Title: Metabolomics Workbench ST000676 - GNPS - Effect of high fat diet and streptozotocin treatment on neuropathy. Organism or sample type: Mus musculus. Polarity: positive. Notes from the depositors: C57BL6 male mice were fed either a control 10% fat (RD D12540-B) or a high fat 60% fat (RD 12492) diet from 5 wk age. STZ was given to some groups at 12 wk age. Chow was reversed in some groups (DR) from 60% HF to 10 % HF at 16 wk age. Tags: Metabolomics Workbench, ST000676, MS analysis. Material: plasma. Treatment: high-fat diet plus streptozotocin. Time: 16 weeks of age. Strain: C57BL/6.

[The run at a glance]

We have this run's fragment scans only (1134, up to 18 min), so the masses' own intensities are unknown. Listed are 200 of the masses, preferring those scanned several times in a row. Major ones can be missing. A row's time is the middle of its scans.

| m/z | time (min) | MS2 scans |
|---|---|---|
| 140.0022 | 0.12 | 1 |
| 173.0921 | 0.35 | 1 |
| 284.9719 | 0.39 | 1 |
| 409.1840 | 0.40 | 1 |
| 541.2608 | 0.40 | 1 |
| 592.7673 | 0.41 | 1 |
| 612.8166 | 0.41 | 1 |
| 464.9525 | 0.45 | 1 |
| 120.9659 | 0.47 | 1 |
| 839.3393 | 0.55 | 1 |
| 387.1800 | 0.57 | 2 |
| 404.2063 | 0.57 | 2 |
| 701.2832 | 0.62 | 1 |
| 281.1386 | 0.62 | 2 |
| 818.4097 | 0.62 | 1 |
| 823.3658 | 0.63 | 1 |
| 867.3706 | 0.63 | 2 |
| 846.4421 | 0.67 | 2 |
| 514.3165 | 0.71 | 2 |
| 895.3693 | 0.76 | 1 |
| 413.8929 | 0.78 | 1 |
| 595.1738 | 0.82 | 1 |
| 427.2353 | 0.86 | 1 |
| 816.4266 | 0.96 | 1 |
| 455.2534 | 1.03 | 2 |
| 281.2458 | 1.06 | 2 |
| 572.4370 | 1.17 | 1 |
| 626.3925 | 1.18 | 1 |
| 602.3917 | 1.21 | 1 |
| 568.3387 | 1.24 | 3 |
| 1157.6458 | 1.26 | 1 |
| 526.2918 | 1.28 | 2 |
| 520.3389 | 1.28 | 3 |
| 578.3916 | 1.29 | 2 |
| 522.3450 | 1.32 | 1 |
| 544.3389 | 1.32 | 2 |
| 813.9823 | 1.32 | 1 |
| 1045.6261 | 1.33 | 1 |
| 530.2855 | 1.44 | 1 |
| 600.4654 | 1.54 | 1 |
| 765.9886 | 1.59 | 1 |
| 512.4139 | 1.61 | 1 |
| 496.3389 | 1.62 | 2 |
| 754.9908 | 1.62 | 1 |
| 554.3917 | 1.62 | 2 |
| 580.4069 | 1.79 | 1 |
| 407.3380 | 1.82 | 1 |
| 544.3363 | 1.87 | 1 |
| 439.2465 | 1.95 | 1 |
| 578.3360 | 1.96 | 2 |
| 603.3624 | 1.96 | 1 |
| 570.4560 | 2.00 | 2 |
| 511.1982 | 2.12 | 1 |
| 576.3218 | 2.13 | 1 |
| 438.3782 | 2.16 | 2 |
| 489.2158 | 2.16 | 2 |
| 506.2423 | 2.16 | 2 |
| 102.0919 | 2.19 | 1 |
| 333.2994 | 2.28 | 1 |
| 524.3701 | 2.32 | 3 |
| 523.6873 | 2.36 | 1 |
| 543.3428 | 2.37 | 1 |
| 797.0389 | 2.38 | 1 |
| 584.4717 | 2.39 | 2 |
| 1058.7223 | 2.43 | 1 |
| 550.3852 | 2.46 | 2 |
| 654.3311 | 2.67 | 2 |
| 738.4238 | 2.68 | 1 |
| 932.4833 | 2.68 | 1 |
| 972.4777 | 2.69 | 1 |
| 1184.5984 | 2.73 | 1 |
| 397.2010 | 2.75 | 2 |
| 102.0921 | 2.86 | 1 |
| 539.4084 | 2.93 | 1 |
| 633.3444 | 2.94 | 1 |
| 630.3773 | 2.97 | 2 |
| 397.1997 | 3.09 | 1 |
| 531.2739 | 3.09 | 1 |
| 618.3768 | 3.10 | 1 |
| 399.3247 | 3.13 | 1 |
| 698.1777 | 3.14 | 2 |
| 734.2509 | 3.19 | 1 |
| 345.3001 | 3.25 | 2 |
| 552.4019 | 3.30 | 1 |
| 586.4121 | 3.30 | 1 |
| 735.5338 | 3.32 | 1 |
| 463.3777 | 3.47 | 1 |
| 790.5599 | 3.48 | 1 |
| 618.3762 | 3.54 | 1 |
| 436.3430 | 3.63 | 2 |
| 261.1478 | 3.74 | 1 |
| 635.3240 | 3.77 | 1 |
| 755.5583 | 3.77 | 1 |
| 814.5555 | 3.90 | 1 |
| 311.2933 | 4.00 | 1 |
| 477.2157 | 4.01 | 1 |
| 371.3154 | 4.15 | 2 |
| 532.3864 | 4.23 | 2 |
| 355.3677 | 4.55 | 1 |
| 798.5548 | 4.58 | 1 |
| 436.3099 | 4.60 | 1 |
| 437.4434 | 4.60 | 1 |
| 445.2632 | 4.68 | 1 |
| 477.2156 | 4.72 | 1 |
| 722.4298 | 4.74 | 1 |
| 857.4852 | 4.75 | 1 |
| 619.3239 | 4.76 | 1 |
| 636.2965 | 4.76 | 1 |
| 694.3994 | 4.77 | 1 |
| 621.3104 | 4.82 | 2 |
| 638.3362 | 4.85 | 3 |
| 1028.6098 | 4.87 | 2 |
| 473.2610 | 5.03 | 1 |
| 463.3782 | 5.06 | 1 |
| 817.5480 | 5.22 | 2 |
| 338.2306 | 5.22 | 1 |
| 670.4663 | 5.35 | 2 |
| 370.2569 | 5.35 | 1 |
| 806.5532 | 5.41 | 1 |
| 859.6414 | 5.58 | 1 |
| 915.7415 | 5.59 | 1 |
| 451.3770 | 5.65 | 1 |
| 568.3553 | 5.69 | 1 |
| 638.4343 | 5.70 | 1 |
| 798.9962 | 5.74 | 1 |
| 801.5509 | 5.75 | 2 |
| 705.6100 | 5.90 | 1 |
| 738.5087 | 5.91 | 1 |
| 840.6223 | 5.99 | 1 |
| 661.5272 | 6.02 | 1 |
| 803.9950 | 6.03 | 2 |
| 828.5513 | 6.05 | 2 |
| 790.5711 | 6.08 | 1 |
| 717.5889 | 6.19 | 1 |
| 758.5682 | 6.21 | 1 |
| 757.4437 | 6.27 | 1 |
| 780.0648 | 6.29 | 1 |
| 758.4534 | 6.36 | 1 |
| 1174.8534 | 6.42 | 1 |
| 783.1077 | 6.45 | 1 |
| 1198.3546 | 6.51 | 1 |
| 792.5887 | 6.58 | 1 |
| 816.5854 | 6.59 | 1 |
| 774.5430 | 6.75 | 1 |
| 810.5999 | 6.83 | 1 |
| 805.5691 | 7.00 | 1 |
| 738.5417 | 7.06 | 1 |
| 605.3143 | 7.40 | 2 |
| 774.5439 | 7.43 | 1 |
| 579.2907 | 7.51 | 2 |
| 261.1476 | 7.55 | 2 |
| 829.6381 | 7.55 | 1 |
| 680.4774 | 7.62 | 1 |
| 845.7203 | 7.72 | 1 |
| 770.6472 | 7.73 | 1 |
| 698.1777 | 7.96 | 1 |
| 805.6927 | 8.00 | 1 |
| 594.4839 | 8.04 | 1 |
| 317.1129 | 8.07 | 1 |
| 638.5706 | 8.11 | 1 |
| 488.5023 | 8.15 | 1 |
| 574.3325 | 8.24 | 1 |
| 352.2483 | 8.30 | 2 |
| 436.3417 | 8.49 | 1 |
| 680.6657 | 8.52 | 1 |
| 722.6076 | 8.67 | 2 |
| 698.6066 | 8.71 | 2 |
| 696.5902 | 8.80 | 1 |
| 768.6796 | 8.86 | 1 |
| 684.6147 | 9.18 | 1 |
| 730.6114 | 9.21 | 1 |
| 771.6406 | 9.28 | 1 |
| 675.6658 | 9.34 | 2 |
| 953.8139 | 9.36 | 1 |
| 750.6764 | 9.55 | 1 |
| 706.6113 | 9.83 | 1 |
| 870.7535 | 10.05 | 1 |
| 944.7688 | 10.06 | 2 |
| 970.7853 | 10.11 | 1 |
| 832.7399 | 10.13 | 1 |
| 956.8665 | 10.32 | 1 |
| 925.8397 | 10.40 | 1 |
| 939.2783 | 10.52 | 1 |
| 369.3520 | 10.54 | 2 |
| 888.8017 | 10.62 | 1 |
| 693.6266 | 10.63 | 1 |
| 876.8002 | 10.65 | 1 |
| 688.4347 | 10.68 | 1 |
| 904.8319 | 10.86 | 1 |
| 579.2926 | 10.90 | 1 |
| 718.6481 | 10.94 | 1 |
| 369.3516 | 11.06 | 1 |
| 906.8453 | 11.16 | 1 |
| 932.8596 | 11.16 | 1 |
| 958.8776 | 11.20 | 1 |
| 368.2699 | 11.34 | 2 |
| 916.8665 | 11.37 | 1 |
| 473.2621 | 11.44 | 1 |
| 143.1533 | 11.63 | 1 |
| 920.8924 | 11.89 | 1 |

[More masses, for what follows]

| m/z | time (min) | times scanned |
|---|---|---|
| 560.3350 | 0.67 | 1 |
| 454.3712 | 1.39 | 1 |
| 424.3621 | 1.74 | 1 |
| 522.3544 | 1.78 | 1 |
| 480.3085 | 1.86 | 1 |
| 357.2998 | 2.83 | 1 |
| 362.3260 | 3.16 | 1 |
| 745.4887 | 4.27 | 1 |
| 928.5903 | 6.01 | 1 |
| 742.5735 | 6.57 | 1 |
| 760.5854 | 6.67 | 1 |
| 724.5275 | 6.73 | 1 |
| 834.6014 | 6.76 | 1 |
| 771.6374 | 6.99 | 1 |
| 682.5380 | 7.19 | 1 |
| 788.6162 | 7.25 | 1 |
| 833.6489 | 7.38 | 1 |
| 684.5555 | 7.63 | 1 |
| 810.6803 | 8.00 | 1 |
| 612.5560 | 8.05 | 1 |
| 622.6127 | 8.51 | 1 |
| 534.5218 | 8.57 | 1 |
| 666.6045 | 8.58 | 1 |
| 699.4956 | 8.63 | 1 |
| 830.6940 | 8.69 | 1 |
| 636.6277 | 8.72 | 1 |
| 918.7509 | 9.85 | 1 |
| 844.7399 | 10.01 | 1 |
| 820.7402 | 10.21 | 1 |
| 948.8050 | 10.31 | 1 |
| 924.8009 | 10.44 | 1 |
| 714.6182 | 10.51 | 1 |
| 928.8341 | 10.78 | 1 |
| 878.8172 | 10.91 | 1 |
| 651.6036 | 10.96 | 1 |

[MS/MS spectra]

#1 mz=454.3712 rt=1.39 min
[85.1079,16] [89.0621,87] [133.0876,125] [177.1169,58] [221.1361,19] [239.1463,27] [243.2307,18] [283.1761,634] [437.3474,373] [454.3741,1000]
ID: [M+NH4]+ of C23H48O7; a weak lead is CCCCCCCCCCCOCCOCCOCCOCCOCCOCCO or something close to it. Estimated probability 0.50. Class: Organooxygen compounds.
Peaks: 283.1761: C12H27O7+; 437.3474: C23H49O7+ loss of NH3; 454.3741: C23H52NO7+ (precursor)
Chance of each structure for C23H48O7 [M+NH4]+: CCCCCCCCCCCOCCOCCOCCOCCOCCOCCO: 0.39; CCCCCCCCCC(C)OCCOCCOCCOCCOCCOCCO (in silico): 0.03; something else: 0.58

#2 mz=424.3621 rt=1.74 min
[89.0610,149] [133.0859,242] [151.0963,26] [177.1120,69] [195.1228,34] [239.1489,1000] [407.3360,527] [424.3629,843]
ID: Likely Laureth-5, CCCCCCCCCCCCOCCOCCOCCOCCOCCO or a close isomer (C22H46O6, [M+NH4]+). Estimated probability 0.78. Class: Organooxygen compounds.
Peaks: 239.1489: C10H23O6+; 407.3360: C22H47O6+ loss of NH3; 424.3629: C22H50NO6+ (precursor)

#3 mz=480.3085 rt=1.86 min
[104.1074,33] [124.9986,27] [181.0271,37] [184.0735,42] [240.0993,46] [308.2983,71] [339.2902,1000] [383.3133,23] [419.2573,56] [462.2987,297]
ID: Fragments are those of a lysophosphatidylethanolamine. Mass fits LPE 18:1, C23H46NO7P, as [M+H]+.
Peaks: 240.0993: C8H19NO5P+; 339.2902: C21H39O3+; 419.2573: C21H40O6P+ loss of C2H7NO; 462.2987: C23H45NO6P+ loss of H2O

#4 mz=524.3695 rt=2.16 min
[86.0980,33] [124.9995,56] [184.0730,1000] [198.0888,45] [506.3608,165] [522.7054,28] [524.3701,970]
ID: [M+H]+ of LPC 18:0, C26H54NO7P; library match, given at the level the spectrum supports. The spectrum gives chain length, not branching or attachment site.
Peaks: 184.0730: C5H15NO4P+; 506.3608: C26H53NO6P+ loss of H2O; 524.3701: C26H55NO7P+ (precursor)

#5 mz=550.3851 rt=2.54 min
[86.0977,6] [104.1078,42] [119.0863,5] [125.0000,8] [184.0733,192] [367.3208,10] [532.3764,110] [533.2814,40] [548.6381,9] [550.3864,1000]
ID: Fragments are those of a lysophosphatidylcholine. Mass fits LPC 20:1, C28H56NO7P, as [M+H]+.
Peaks: 104.1078: C5H14NO+; 125.0000: C2H6O4P+; 184.0733: C5H15NO4P+; 367.3208: C23H43O3+; 532.3764: C28H55NO6P+ loss of H2O; 550.3864: C28H57NO7P+ (precursor)

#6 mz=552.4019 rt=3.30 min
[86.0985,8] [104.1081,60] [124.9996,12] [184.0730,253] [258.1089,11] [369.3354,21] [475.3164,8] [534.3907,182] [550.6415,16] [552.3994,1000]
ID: [M+H]+ of LPC 20:0, C28H58NO7P (rule-based lipid annotation).
Peaks: 104.1081: C5H14NO+; 124.9996: C2H6O4P+; 184.0730: C5H15NO4P+; 258.1089: C8H21NO6P+; 369.3354: C23H45O3+; 534.3907: C28H57NO6P+ loss of H2O; 552.3994: C28H59NO7P+ (precursor)

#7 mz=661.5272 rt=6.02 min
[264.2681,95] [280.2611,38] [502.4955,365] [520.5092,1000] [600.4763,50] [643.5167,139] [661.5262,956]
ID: Likely the lipid PE-Cer 34:1;O2 (C36H73N2O6P, [M+H]+). Estimated probability 0.73.
Peaks: 264.2681: C18H34N+; 502.4955: C34H64NO+; 520.5092: C34H66NO2+; 600.4763: C34H67NO5P+ loss of C2H7NO; 643.5167: C36H72N2O5P+ loss of H2O; 661.5262: C36H74N2O6P+ (precursor)

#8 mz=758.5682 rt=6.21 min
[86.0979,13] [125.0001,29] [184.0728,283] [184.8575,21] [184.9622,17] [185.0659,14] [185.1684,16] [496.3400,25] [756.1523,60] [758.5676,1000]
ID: [M+H]+ of PC 34:2, C42H80NO8P (rule-based lipid annotation). Only the total of carbons and double bonds is known.
Peaks: 125.0001: C2H6O4P+; 184.0728: C5H15NO4P+; 496.3400: C24H51NO7P+; 758.5676: C42H81NO8P+ (precursor)

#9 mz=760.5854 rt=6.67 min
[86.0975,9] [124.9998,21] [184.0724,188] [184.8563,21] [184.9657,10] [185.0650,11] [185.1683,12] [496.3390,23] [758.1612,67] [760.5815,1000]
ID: Fragments are those of a phosphatidylcholine. Mass fits PC 34:1, C42H82NO8P, as [M+H]+.
Peaks: 86.0975: C5H12N+; 124.9998: C2H6O4P+; 184.0724: C5H15NO4P+; 496.3390: C24H51NO7P+; 760.5815: C42H83NO8P+ (precursor)

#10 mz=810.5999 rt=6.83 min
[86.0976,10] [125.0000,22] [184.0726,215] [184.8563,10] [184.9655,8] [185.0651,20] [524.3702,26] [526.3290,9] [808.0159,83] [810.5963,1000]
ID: Level 3: PC 38:4 | C46H84NO8P | [M+H]+.
Peaks: 125.0000: C2H6O4P+; 184.0726: C5H15NO4P+; 524.3702: C26H55NO7P+; 526.3290: C28H49NO6P+; 810.5963: C46H85NO8P+ (precursor)

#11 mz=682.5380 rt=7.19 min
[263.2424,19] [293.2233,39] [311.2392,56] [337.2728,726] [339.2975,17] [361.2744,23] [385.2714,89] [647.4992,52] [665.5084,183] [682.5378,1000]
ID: diacylglycerol; DG 18:2_22:6; C43H68O5; [M+NH4]+.
Peaks: 337.2728: C21H37O3+; 385.2714: C25H37O3+; 647.4992: C43H67O4+ loss of H2O + NH3; 682.5378: C43H72NO5+ (precursor)

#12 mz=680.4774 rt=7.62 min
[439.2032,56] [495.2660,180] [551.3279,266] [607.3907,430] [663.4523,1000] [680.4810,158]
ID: [M+NH4]+ of C42H63O4P, probably Tris(2,4-di-tert-butylphenyl)phosphate, CC(C)(C)c1ccc(OP(=O)(Oc2ccc(C(C)(C)C)cc2C(C)(C)C)Oc2ccc(C(C)(C)C)cc2C(C)(C)C)c(C(C)(C)C)c1. Estimated probability 0.73.
Peaks: 439.2032: C26H32O4P+; 495.2660: C30H40O4P+; 551.3279: C34H48O4P+; 607.3907: C38H56O4P+ loss of C4H11N; 663.4523: C42H64O4P+ loss of NH3; 680.4810: C42H67NO4P+ (precursor)
Chance of each structure for C42H63O4P [M+NH4]+: Tris(2,4-di-tert-butylphenyl)phosphate, CC(C)(C)c1ccc(OP(=O)(Oc2ccc(C(C)(C)C)cc2C(C)(C)C)Oc2ccc(C(C)(C)C)cc2C(C)(C)C)c(C(C)(C)C)c1: 0.73; tris(3,5-ditert-butylphenyl) phosphate, CC(C)(C)c1cc(OP(=O)(Oc2cc(C(C)(C)C)cc(C(C)(C)C)c2)Oc2cc(C(C)(C)C)cc(C(C)(C)C)c2)cc(C(C)(C)C)c1: 0.04; something else: 0.23

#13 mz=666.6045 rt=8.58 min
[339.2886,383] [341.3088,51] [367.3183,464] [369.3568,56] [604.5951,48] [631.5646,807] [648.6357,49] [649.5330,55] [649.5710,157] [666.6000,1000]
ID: [M+NH4]+ of DG 18:1_20:1, C41H76O5 (rule-based lipid annotation).
Peaks: 339.2886: C21H39O3+; 367.3183: C23H43O3+; 631.5646: C41H75O4+ loss of H2O + NH3; 666.6000: C41H80NO5+ (precursor)

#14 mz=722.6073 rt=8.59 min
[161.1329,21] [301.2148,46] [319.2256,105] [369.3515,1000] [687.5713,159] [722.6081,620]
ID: Lipid CE 20:4;O2 (C47H76O4, [M+NH4]+); chains and positions are not fixed. Estimated probability 0.93.
Peaks: 301.2148: C20H29O2+; 319.2256: C20H31O3+; 369.3515: C27H45+; 687.5713: C47H75O3+ loss of H2O + NH3; 722.6081: C47H80NO4+ (precursor)

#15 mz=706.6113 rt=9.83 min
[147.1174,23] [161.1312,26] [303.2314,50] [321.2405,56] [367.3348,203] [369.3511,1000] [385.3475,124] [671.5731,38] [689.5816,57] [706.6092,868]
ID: Lipid CE 20:4;O (C47H76O3, [M+NH4]+); chains and positions are not fixed. Estimated probability 0.98.
Peaks: 303.2314: C20H31O2+; 321.2405: C20H33O3+; 367.3348: C27H43+; 369.3511: C27H45+; 385.3475: C27H45O+; 689.5816: C47H77O3+ loss of NH3; 706.6092: C47H80NO3+ (precursor)

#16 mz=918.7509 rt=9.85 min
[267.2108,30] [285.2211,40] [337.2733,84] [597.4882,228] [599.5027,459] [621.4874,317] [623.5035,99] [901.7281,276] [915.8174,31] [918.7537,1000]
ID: triacylglycerol; TG 56:9; C59H96O6; [M+NH4]+.
Peaks: 267.2108: C20H27+; 285.2211: C20H29O+; 337.2733: C21H37O3+; 597.4882: C39H65O4+; 599.5027: C39H67O4+; 621.4874: C41H65O4+; 623.5035: C41H67O4+; 901.7281: C59H97O6+ loss of NH3; 918.7537: C59H100NO6+ (precursor)

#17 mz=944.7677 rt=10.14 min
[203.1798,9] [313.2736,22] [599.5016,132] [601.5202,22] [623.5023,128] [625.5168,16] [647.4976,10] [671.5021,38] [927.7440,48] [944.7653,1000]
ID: [M+NH4]+ of TG 58:10, C61H98O6 (rule-based lipid annotation).
Peaks: 203.1798: C15H23+; 313.2736: C19H37O3+; 599.5016: C39H67O4+; 601.5202: C39H69O4+; 623.5023: C41H67O4+; 625.5168: C41H69O4+; 671.5021: C45H67O4+; 927.7440: C61H99O6+ loss of NH3; 944.7653: C61H102NO6+ (precursor)

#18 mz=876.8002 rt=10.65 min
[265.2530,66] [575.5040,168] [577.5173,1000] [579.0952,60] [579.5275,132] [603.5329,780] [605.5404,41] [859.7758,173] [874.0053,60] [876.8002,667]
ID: Level 3: TG 52:2 | C55H102O6 | [M+NH4]+. Sum composition; the individual chains are not resolved.
Peaks: 265.2530: C18H33O+; 575.5040: C37H67O4+; 577.5173: C37H69O4+; 603.5329: C39H71O4+; 859.7758: C55H103O6+ loss of NH3; 876.8002: C55H106NO6+ (precursor)

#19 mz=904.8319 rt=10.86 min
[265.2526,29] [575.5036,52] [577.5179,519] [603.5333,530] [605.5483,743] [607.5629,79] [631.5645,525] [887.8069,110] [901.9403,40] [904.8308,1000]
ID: triacylglycerol; TG 54:2; C57H106O6; [M+NH4]+.
Peaks: 575.5036: C37H67O4+; 577.5179: C37H69O4+; 603.5333: C39H71O4+; 605.5483: C39H73O4+; 607.5629: C39H75O4+; 631.5645: C41H75O4+; 887.8069: C57H107O6+ loss of NH3; 904.8308: C57H110NO6+ (precursor)

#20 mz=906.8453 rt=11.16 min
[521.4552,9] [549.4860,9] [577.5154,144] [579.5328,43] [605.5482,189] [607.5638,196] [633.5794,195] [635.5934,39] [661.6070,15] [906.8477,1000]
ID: Level 3: TG 54:1 | C57H108O6 | [M+NH4]+.
Peaks: 521.4552: C33H61O4+; 549.4860: C35H65O4+; 577.5154: C37H69O4+; 579.5328: C37H71O4+; 605.5482: C39H73O4+; 607.5638: C39H75O4+; 633.5794: C41H77O4+; 635.5934: C41H79O4+; 906.8477: C57H112NO6+ (precursor)

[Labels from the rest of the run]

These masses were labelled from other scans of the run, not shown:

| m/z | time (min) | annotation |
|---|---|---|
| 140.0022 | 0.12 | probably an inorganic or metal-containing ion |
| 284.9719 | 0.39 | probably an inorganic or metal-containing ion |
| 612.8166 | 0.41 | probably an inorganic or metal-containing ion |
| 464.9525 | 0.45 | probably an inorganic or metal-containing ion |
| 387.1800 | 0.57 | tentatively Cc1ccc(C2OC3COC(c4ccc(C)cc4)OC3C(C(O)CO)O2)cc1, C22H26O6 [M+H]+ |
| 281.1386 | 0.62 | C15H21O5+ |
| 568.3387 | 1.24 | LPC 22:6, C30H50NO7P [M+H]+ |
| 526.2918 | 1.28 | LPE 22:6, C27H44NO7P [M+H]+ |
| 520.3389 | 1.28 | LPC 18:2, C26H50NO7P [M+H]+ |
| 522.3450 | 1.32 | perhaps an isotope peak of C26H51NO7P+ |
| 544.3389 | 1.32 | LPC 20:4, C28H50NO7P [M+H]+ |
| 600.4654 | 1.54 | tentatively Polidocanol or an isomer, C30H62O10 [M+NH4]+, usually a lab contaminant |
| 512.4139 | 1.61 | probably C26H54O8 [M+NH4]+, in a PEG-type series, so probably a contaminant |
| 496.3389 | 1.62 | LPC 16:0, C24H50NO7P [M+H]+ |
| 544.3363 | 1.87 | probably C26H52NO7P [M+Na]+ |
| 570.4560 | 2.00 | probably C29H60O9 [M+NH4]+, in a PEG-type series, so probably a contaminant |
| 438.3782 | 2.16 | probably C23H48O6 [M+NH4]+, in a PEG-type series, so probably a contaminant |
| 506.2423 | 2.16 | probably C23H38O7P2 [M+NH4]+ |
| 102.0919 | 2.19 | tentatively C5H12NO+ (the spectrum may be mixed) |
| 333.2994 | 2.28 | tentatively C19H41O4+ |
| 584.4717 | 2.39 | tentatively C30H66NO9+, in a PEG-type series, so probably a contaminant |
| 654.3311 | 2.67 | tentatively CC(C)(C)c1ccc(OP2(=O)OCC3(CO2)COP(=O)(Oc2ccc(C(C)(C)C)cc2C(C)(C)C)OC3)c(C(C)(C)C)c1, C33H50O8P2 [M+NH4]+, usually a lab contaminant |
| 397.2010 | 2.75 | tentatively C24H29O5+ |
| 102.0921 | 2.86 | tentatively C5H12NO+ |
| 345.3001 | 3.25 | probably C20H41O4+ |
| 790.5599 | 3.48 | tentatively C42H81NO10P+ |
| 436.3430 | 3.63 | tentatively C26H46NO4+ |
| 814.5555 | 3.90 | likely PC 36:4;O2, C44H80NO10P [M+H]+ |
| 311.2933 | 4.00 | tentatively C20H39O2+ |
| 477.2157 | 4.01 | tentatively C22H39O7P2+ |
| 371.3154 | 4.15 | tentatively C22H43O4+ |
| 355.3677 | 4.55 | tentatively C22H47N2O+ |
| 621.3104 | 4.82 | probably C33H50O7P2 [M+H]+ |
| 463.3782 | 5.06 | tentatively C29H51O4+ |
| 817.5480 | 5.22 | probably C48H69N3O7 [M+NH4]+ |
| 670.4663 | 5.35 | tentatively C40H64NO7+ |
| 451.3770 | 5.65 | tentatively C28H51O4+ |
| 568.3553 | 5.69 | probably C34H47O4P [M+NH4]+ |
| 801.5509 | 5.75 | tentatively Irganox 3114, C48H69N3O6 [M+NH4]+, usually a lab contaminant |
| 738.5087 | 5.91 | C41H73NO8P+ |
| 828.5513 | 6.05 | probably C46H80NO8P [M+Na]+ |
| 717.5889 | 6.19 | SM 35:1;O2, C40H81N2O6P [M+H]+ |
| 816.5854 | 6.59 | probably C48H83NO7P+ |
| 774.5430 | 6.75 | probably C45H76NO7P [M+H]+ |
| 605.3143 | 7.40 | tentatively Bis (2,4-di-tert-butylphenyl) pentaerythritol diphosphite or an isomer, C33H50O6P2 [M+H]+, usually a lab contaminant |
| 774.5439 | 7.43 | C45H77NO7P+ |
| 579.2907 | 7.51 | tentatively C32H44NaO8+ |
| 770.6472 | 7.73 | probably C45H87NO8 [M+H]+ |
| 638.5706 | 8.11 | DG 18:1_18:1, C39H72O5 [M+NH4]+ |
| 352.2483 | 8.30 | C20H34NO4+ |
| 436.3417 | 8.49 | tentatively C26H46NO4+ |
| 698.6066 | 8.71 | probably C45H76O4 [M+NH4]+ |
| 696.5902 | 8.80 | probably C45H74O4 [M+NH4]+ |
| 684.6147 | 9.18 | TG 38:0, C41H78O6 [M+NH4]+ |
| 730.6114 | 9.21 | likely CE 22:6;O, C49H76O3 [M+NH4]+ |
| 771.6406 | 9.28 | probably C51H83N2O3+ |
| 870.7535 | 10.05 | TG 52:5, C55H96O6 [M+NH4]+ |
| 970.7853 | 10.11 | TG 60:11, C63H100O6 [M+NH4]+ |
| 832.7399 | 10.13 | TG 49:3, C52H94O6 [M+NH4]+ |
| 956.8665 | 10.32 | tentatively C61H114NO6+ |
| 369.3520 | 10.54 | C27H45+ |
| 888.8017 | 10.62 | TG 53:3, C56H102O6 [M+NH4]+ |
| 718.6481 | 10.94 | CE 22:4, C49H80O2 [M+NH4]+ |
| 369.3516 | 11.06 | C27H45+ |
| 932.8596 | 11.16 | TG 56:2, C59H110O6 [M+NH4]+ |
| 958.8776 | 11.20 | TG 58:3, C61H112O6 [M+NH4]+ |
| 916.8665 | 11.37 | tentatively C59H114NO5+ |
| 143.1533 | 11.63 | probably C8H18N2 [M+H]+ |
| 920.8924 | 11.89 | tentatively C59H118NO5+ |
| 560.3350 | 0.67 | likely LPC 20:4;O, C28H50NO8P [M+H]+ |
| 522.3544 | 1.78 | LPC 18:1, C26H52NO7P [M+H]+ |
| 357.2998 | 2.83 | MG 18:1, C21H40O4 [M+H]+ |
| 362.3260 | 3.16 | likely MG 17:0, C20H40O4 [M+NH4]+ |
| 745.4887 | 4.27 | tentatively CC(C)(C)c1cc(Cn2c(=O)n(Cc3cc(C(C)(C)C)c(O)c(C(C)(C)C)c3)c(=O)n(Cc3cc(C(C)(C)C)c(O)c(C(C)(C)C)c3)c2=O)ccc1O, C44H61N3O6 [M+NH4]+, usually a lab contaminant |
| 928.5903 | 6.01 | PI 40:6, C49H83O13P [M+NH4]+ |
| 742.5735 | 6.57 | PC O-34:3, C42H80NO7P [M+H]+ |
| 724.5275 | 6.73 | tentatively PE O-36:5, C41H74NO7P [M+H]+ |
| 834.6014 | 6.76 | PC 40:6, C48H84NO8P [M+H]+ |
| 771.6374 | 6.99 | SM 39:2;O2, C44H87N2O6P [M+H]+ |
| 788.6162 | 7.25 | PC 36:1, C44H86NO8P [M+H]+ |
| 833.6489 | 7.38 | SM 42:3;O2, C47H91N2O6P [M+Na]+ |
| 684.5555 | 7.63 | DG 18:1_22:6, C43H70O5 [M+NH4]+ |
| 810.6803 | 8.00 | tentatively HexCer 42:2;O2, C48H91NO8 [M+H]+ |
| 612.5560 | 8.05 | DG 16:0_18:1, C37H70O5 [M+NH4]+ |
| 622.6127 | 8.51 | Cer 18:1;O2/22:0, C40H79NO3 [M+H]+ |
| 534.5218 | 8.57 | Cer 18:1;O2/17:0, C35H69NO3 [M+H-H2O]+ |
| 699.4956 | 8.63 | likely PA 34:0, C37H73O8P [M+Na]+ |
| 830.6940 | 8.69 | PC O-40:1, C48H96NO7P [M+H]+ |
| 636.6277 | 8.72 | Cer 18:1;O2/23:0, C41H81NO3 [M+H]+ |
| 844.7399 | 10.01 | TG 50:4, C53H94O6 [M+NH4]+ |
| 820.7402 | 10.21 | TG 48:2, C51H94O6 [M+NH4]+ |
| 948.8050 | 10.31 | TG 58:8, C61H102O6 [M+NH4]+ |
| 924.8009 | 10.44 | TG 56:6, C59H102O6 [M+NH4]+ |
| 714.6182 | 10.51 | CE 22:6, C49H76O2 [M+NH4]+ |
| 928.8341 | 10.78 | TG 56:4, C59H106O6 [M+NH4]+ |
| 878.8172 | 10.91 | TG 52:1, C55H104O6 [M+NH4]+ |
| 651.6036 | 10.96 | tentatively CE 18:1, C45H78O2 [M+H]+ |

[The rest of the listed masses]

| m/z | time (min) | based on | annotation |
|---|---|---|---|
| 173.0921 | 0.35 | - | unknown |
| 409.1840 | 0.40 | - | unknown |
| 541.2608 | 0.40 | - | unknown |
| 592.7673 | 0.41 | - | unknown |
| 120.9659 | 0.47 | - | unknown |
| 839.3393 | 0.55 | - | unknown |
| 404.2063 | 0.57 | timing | probably [M+NH4]+ of the molecule that gives 387.1800 (C22H26O6) |
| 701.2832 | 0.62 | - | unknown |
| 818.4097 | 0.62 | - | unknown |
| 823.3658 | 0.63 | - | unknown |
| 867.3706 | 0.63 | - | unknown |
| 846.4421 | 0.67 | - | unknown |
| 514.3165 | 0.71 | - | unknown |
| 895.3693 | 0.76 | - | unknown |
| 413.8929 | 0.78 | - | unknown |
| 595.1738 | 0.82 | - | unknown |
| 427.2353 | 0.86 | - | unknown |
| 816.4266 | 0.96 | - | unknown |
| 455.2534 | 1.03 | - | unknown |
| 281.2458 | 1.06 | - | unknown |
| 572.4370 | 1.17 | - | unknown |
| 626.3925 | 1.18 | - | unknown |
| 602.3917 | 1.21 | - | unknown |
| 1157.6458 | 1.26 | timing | probably [2M+Na]+ of the molecule that gives 568.3387 (LPC 22:6) |
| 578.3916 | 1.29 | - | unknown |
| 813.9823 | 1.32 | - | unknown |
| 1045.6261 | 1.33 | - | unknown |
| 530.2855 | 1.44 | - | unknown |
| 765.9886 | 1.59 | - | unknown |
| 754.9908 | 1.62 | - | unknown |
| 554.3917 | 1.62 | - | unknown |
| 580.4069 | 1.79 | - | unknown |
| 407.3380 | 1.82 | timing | probably [M+H]+ of the molecule that gives 424.3621 (likely Laureth-5 or an isomer), usually a lab contaminant |
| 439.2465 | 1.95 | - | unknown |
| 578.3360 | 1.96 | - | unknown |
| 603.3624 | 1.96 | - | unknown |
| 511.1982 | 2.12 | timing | probably [M+Na]+ of the molecule that gives 506.2423 (C23H38O7P2) |
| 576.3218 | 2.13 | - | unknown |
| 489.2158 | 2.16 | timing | probably [M+H]+ of the molecule that gives 506.2423 (C23H38O7P2) |
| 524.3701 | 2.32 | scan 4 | putatively LPC 18:0, C26H54NO7P [M+H]+ |
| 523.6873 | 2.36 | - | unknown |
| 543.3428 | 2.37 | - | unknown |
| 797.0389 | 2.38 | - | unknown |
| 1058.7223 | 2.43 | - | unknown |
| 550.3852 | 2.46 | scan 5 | LPC 20:1, C28H56NO7P [M+H]+ |
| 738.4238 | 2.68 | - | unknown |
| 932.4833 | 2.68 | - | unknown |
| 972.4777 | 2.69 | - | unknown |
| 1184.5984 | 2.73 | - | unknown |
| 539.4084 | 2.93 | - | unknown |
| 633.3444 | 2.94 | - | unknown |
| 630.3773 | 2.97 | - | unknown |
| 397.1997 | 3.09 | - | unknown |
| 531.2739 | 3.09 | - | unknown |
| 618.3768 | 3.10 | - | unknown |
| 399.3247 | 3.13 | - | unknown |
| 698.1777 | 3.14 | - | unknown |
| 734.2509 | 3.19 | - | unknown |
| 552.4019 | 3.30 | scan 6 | LPC 20:0, C28H58NO7P [M+H]+ |
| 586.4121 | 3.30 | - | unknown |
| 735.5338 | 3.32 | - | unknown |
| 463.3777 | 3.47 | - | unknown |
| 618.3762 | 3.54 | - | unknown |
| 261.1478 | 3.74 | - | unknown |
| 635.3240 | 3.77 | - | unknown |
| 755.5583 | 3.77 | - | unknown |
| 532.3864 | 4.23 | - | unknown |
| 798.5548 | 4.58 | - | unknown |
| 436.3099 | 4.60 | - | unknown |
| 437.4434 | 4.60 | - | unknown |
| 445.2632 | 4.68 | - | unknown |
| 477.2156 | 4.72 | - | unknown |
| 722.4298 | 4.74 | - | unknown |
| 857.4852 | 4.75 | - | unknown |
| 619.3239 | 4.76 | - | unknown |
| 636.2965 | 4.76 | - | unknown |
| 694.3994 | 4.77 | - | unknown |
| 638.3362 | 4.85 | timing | probably [M+NH4]+ of the molecule that gives 621.3104 (C33H50O7P2) |
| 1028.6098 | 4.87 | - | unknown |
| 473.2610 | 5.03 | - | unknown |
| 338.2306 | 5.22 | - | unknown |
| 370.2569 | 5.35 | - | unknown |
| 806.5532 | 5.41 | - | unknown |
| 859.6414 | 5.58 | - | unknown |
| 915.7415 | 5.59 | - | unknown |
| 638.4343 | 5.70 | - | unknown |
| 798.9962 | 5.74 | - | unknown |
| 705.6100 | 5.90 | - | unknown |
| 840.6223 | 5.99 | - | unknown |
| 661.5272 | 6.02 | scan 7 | likely PE-Cer 34:1;O2, C36H73N2O6P [M+H]+ |
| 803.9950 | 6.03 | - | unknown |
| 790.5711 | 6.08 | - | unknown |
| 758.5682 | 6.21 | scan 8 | PC 34:2, C42H80NO8P [M+H]+ |
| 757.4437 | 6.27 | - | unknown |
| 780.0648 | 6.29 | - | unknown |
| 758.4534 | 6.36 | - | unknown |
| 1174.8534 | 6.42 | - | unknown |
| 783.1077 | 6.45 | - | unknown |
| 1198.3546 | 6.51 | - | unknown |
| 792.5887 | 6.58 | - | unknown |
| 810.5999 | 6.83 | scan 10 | PC 38:4, C46H84NO8P [M+H]+ |
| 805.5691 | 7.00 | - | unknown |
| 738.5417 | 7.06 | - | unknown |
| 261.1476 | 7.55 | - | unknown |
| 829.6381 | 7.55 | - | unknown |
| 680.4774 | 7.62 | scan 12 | likely Tris(2,4-di-tert-butylphenyl)phosphate, C42H63O4P [M+NH4]+, usually a lab contaminant |
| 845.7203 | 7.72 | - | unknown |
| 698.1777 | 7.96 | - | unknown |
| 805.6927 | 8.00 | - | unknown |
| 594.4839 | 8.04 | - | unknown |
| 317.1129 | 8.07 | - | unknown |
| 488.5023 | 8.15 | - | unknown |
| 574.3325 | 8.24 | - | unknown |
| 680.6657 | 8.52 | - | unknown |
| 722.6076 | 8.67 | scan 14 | CE 20:4;O2, C47H76O4 [M+NH4]+ |
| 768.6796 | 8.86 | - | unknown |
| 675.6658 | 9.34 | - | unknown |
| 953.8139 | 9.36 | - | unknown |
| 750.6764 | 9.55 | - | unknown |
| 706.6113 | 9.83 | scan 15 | CE 20:4;O, C47H76O3 [M+NH4]+ |
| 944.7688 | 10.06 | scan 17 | TG 58:10, C61H98O6 [M+NH4]+ |
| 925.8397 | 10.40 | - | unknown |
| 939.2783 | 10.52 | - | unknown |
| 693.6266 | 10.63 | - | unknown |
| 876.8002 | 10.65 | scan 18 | TG 52:2, C55H102O6 [M+NH4]+ |
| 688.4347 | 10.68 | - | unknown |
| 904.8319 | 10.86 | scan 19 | TG 54:2, C57H106O6 [M+NH4]+ |
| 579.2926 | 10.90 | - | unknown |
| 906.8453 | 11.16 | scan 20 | TG 54:1, C57H108O6 [M+NH4]+ |
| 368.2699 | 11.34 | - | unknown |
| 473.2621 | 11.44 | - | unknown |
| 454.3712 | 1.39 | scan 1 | tentatively CCCCCCCCCCCOCCOCCOCCOCCOCCOCCO or an isomer, C23H48O7 [M+NH4]+, usually a lab contaminant |
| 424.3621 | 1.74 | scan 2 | likely Laureth-5 or an isomer, C22H46O6 [M+NH4]+, usually a lab contaminant |
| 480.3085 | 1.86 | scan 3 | LPE 18:1, C23H46NO7P [M+H]+ |
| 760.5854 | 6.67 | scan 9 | PC 34:1, C42H82NO8P [M+H]+ |
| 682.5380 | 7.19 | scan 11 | DG 18:2_22:6, C43H68O5 [M+NH4]+ |
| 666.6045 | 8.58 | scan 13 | DG 18:1_20:1, C41H76O5 [M+NH4]+ |
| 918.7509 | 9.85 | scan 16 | TG 56:9, C59H96O6 [M+NH4]+ |

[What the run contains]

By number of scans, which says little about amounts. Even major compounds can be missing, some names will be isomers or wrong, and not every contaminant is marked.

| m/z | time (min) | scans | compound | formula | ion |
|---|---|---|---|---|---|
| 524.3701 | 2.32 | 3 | putatively LPC 18:0 | C26H54NO7P | [M+H]+ |
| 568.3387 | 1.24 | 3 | LPC 22:6 | C30H50NO7P | [M+H]+ |
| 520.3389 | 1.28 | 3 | LPC 18:2 | C26H50NO7P | [M+H]+ |
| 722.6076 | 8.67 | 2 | CE 20:4;O2 | C47H76O4 | [M+NH4]+ |
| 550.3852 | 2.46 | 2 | LPC 20:1 | C28H56NO7P | [M+H]+ |
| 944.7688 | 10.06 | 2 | TG 58:10 | C61H98O6 | [M+NH4]+ |
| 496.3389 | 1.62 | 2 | LPC 16:0 | C24H50NO7P | [M+H]+ |
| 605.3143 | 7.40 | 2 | tentatively Bis (2,4-di-tert-butylphenyl) pentaerythritol diphosphite or an isomer, usually a lab contaminant | C33H50O6P2 | [M+H]+ |
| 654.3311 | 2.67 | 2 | tentatively CC(C)(C)c1ccc(OP2(=O)OCC3(CO2)COP(=O)(Oc2ccc(C(C)(C)C)cc2C(C)(C)C)OC3)c(C(C)(C)C)c1, usually a lab contaminant | C33H50O8P2 | [M+NH4]+ |
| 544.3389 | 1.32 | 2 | LPC 20:4 | C28H50NO7P | [M+H]+ |
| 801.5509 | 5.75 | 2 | tentatively Irganox 3114, usually a lab contaminant | C48H69N3O6 | [M+NH4]+ |
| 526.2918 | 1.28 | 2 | LPE 22:6 | C27H44NO7P | [M+H]+ |
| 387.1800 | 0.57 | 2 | tentatively Cc1ccc(C2OC3COC(c4ccc(C)cc4)OC3C(C(O)CO)O2)cc1 | C22H26O6 | [M+H]+ |
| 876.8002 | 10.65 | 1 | TG 52:2 | C55H102O6 | [M+NH4]+ |
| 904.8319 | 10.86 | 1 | TG 54:2 | C57H106O6 | [M+NH4]+ |
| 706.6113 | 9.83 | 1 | CE 20:4;O | C47H76O3 | [M+NH4]+ |
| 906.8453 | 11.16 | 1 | TG 54:1 | C57H108O6 | [M+NH4]+ |
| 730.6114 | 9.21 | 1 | likely CE 22:6;O | C49H76O3 | [M+NH4]+ |
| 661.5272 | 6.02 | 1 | likely PE-Cer 34:1;O2 | C36H73N2O6P | [M+H]+ |
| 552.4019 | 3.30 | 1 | LPC 20:0 | C28H58NO7P | [M+H]+ |
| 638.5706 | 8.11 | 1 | DG 18:1_18:1 | C39H72O5 | [M+NH4]+ |
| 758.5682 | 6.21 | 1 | PC 34:2 | C42H80NO8P | [M+H]+ |
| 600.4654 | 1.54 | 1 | tentatively Polidocanol or an isomer, usually a lab contaminant | C30H62O10 | [M+NH4]+ |
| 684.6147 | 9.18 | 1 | TG 38:0 | C41H78O6 | [M+NH4]+ |
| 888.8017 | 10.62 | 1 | TG 53:3 | C56H102O6 | [M+NH4]+ |
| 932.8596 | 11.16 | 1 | TG 56:2 | C59H110O6 | [M+NH4]+ |
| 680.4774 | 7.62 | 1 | likely Tris(2,4-di-tert-butylphenyl)phosphate, usually a lab contaminant | C42H63O4P | [M+NH4]+ |
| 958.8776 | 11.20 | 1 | TG 58:3 | C61H112O6 | [M+NH4]+ |
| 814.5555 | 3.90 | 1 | likely PC 36:4;O2 | C44H80NO10P | [M+H]+ |
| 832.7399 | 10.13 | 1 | TG 49:3 | C52H94O6 | [M+NH4]+ |
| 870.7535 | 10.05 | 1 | TG 52:5 | C55H96O6 | [M+NH4]+ |
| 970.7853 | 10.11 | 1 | TG 60:11 | C63H100O6 | [M+NH4]+ |
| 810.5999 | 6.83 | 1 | PC 38:4 | C46H84NO8P | [M+H]+ |
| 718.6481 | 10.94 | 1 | CE 22:4 | C49H80O2 | [M+NH4]+ |
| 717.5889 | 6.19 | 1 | SM 35:1;O2 | C40H81N2O6P | [M+H]+ |
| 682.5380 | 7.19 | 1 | DG 18:2_22:6 | C43H68O5 | [M+NH4]+ |
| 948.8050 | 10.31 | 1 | TG 58:8 | C61H102O6 | [M+NH4]+ |
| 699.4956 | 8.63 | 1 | likely PA 34:0 | C37H73O8P | [M+Na]+ |
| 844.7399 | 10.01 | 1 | TG 50:4 | C53H94O6 | [M+NH4]+ |
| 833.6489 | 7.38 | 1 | SM 42:3;O2 | C47H91N2O6P | [M+Na]+ |
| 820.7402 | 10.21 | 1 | TG 48:2 | C51H94O6 | [M+NH4]+ |
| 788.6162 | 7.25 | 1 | PC 36:1 | C44H86NO8P | [M+H]+ |
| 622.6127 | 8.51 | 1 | Cer 18:1;O2/22:0 | C40H79NO3 | [M+H]+ |
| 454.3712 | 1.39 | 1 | tentatively CCCCCCCCCCCOCCOCCOCCOCCOCCOCCO or an isomer, usually a lab contaminant | C23H48O7 | [M+NH4]+ |
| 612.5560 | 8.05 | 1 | DG 16:0_18:1 | C37H70O5 | [M+NH4]+ |
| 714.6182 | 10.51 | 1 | CE 22:6 | C49H76O2 | [M+NH4]+ |
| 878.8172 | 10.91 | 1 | TG 52:1 | C55H104O6 | [M+NH4]+ |
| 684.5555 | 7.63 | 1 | DG 18:1_22:6 | C43H70O5 | [M+NH4]+ |
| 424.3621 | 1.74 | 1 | likely Laureth-5 or an isomer, usually a lab contaminant | C22H46O6 | [M+NH4]+ |
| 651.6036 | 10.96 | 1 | tentatively CE 18:1 | C45H78O2 | [M+H]+ |
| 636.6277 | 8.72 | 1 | Cer 18:1;O2/23:0 | C41H81NO3 | [M+H]+ |
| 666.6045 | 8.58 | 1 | DG 18:1_20:1 | C41H76O5 | [M+NH4]+ |
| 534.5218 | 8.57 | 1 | Cer 18:1;O2/17:0 | C35H69NO3 | [M+H-H2O]+ |
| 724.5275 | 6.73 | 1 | tentatively PE O-36:5 | C41H74NO7P | [M+H]+ |
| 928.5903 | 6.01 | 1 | PI 40:6 | C49H83O13P | [M+NH4]+ |
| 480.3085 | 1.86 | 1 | LPE 18:1 | C23H46NO7P | [M+H]+ |
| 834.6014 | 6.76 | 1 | PC 40:6 | C48H84NO8P | [M+H]+ |
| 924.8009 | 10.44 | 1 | TG 56:6 | C59H102O6 | [M+NH4]+ |
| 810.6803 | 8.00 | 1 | tentatively HexCer 42:2;O2 | C48H91NO8 | [M+H]+ |
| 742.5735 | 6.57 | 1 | PC O-34:3 | C42H80NO7P | [M+H]+ |
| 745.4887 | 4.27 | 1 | tentatively CC(C)(C)c1cc(Cn2c(=O)n(Cc3cc(C(C)(C)C)c(O)c(C(C)(C)C)c3)c(=O)n(Cc3cc(C(C)(C)C)c(O)c(C(C)(C)C)c3)c2=O)ccc1O, usually a lab contaminant | C44H61N3O6 | [M+NH4]+ |
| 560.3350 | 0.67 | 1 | likely LPC 20:4;O | C28H50NO8P | [M+H]+ |
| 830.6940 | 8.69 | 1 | PC O-40:1 | C48H96NO7P | [M+H]+ |
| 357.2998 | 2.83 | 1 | MG 18:1 | C21H40O4 | [M+H]+ |
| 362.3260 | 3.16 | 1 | likely MG 17:0 | C20H40O4 | [M+NH4]+ |
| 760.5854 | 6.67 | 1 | PC 34:1 | C42H82NO8P | [M+H]+ |
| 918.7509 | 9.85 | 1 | TG 56:9 | C59H96O6 | [M+NH4]+ |
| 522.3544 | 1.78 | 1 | LPC 18:1 | C26H52NO7P | [M+H]+ |
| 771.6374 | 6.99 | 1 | SM 39:2;O2 | C44H87N2O6P | [M+H]+ |
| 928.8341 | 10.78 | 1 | TG 56:4 | C59H106O6 | [M+NH4]+ |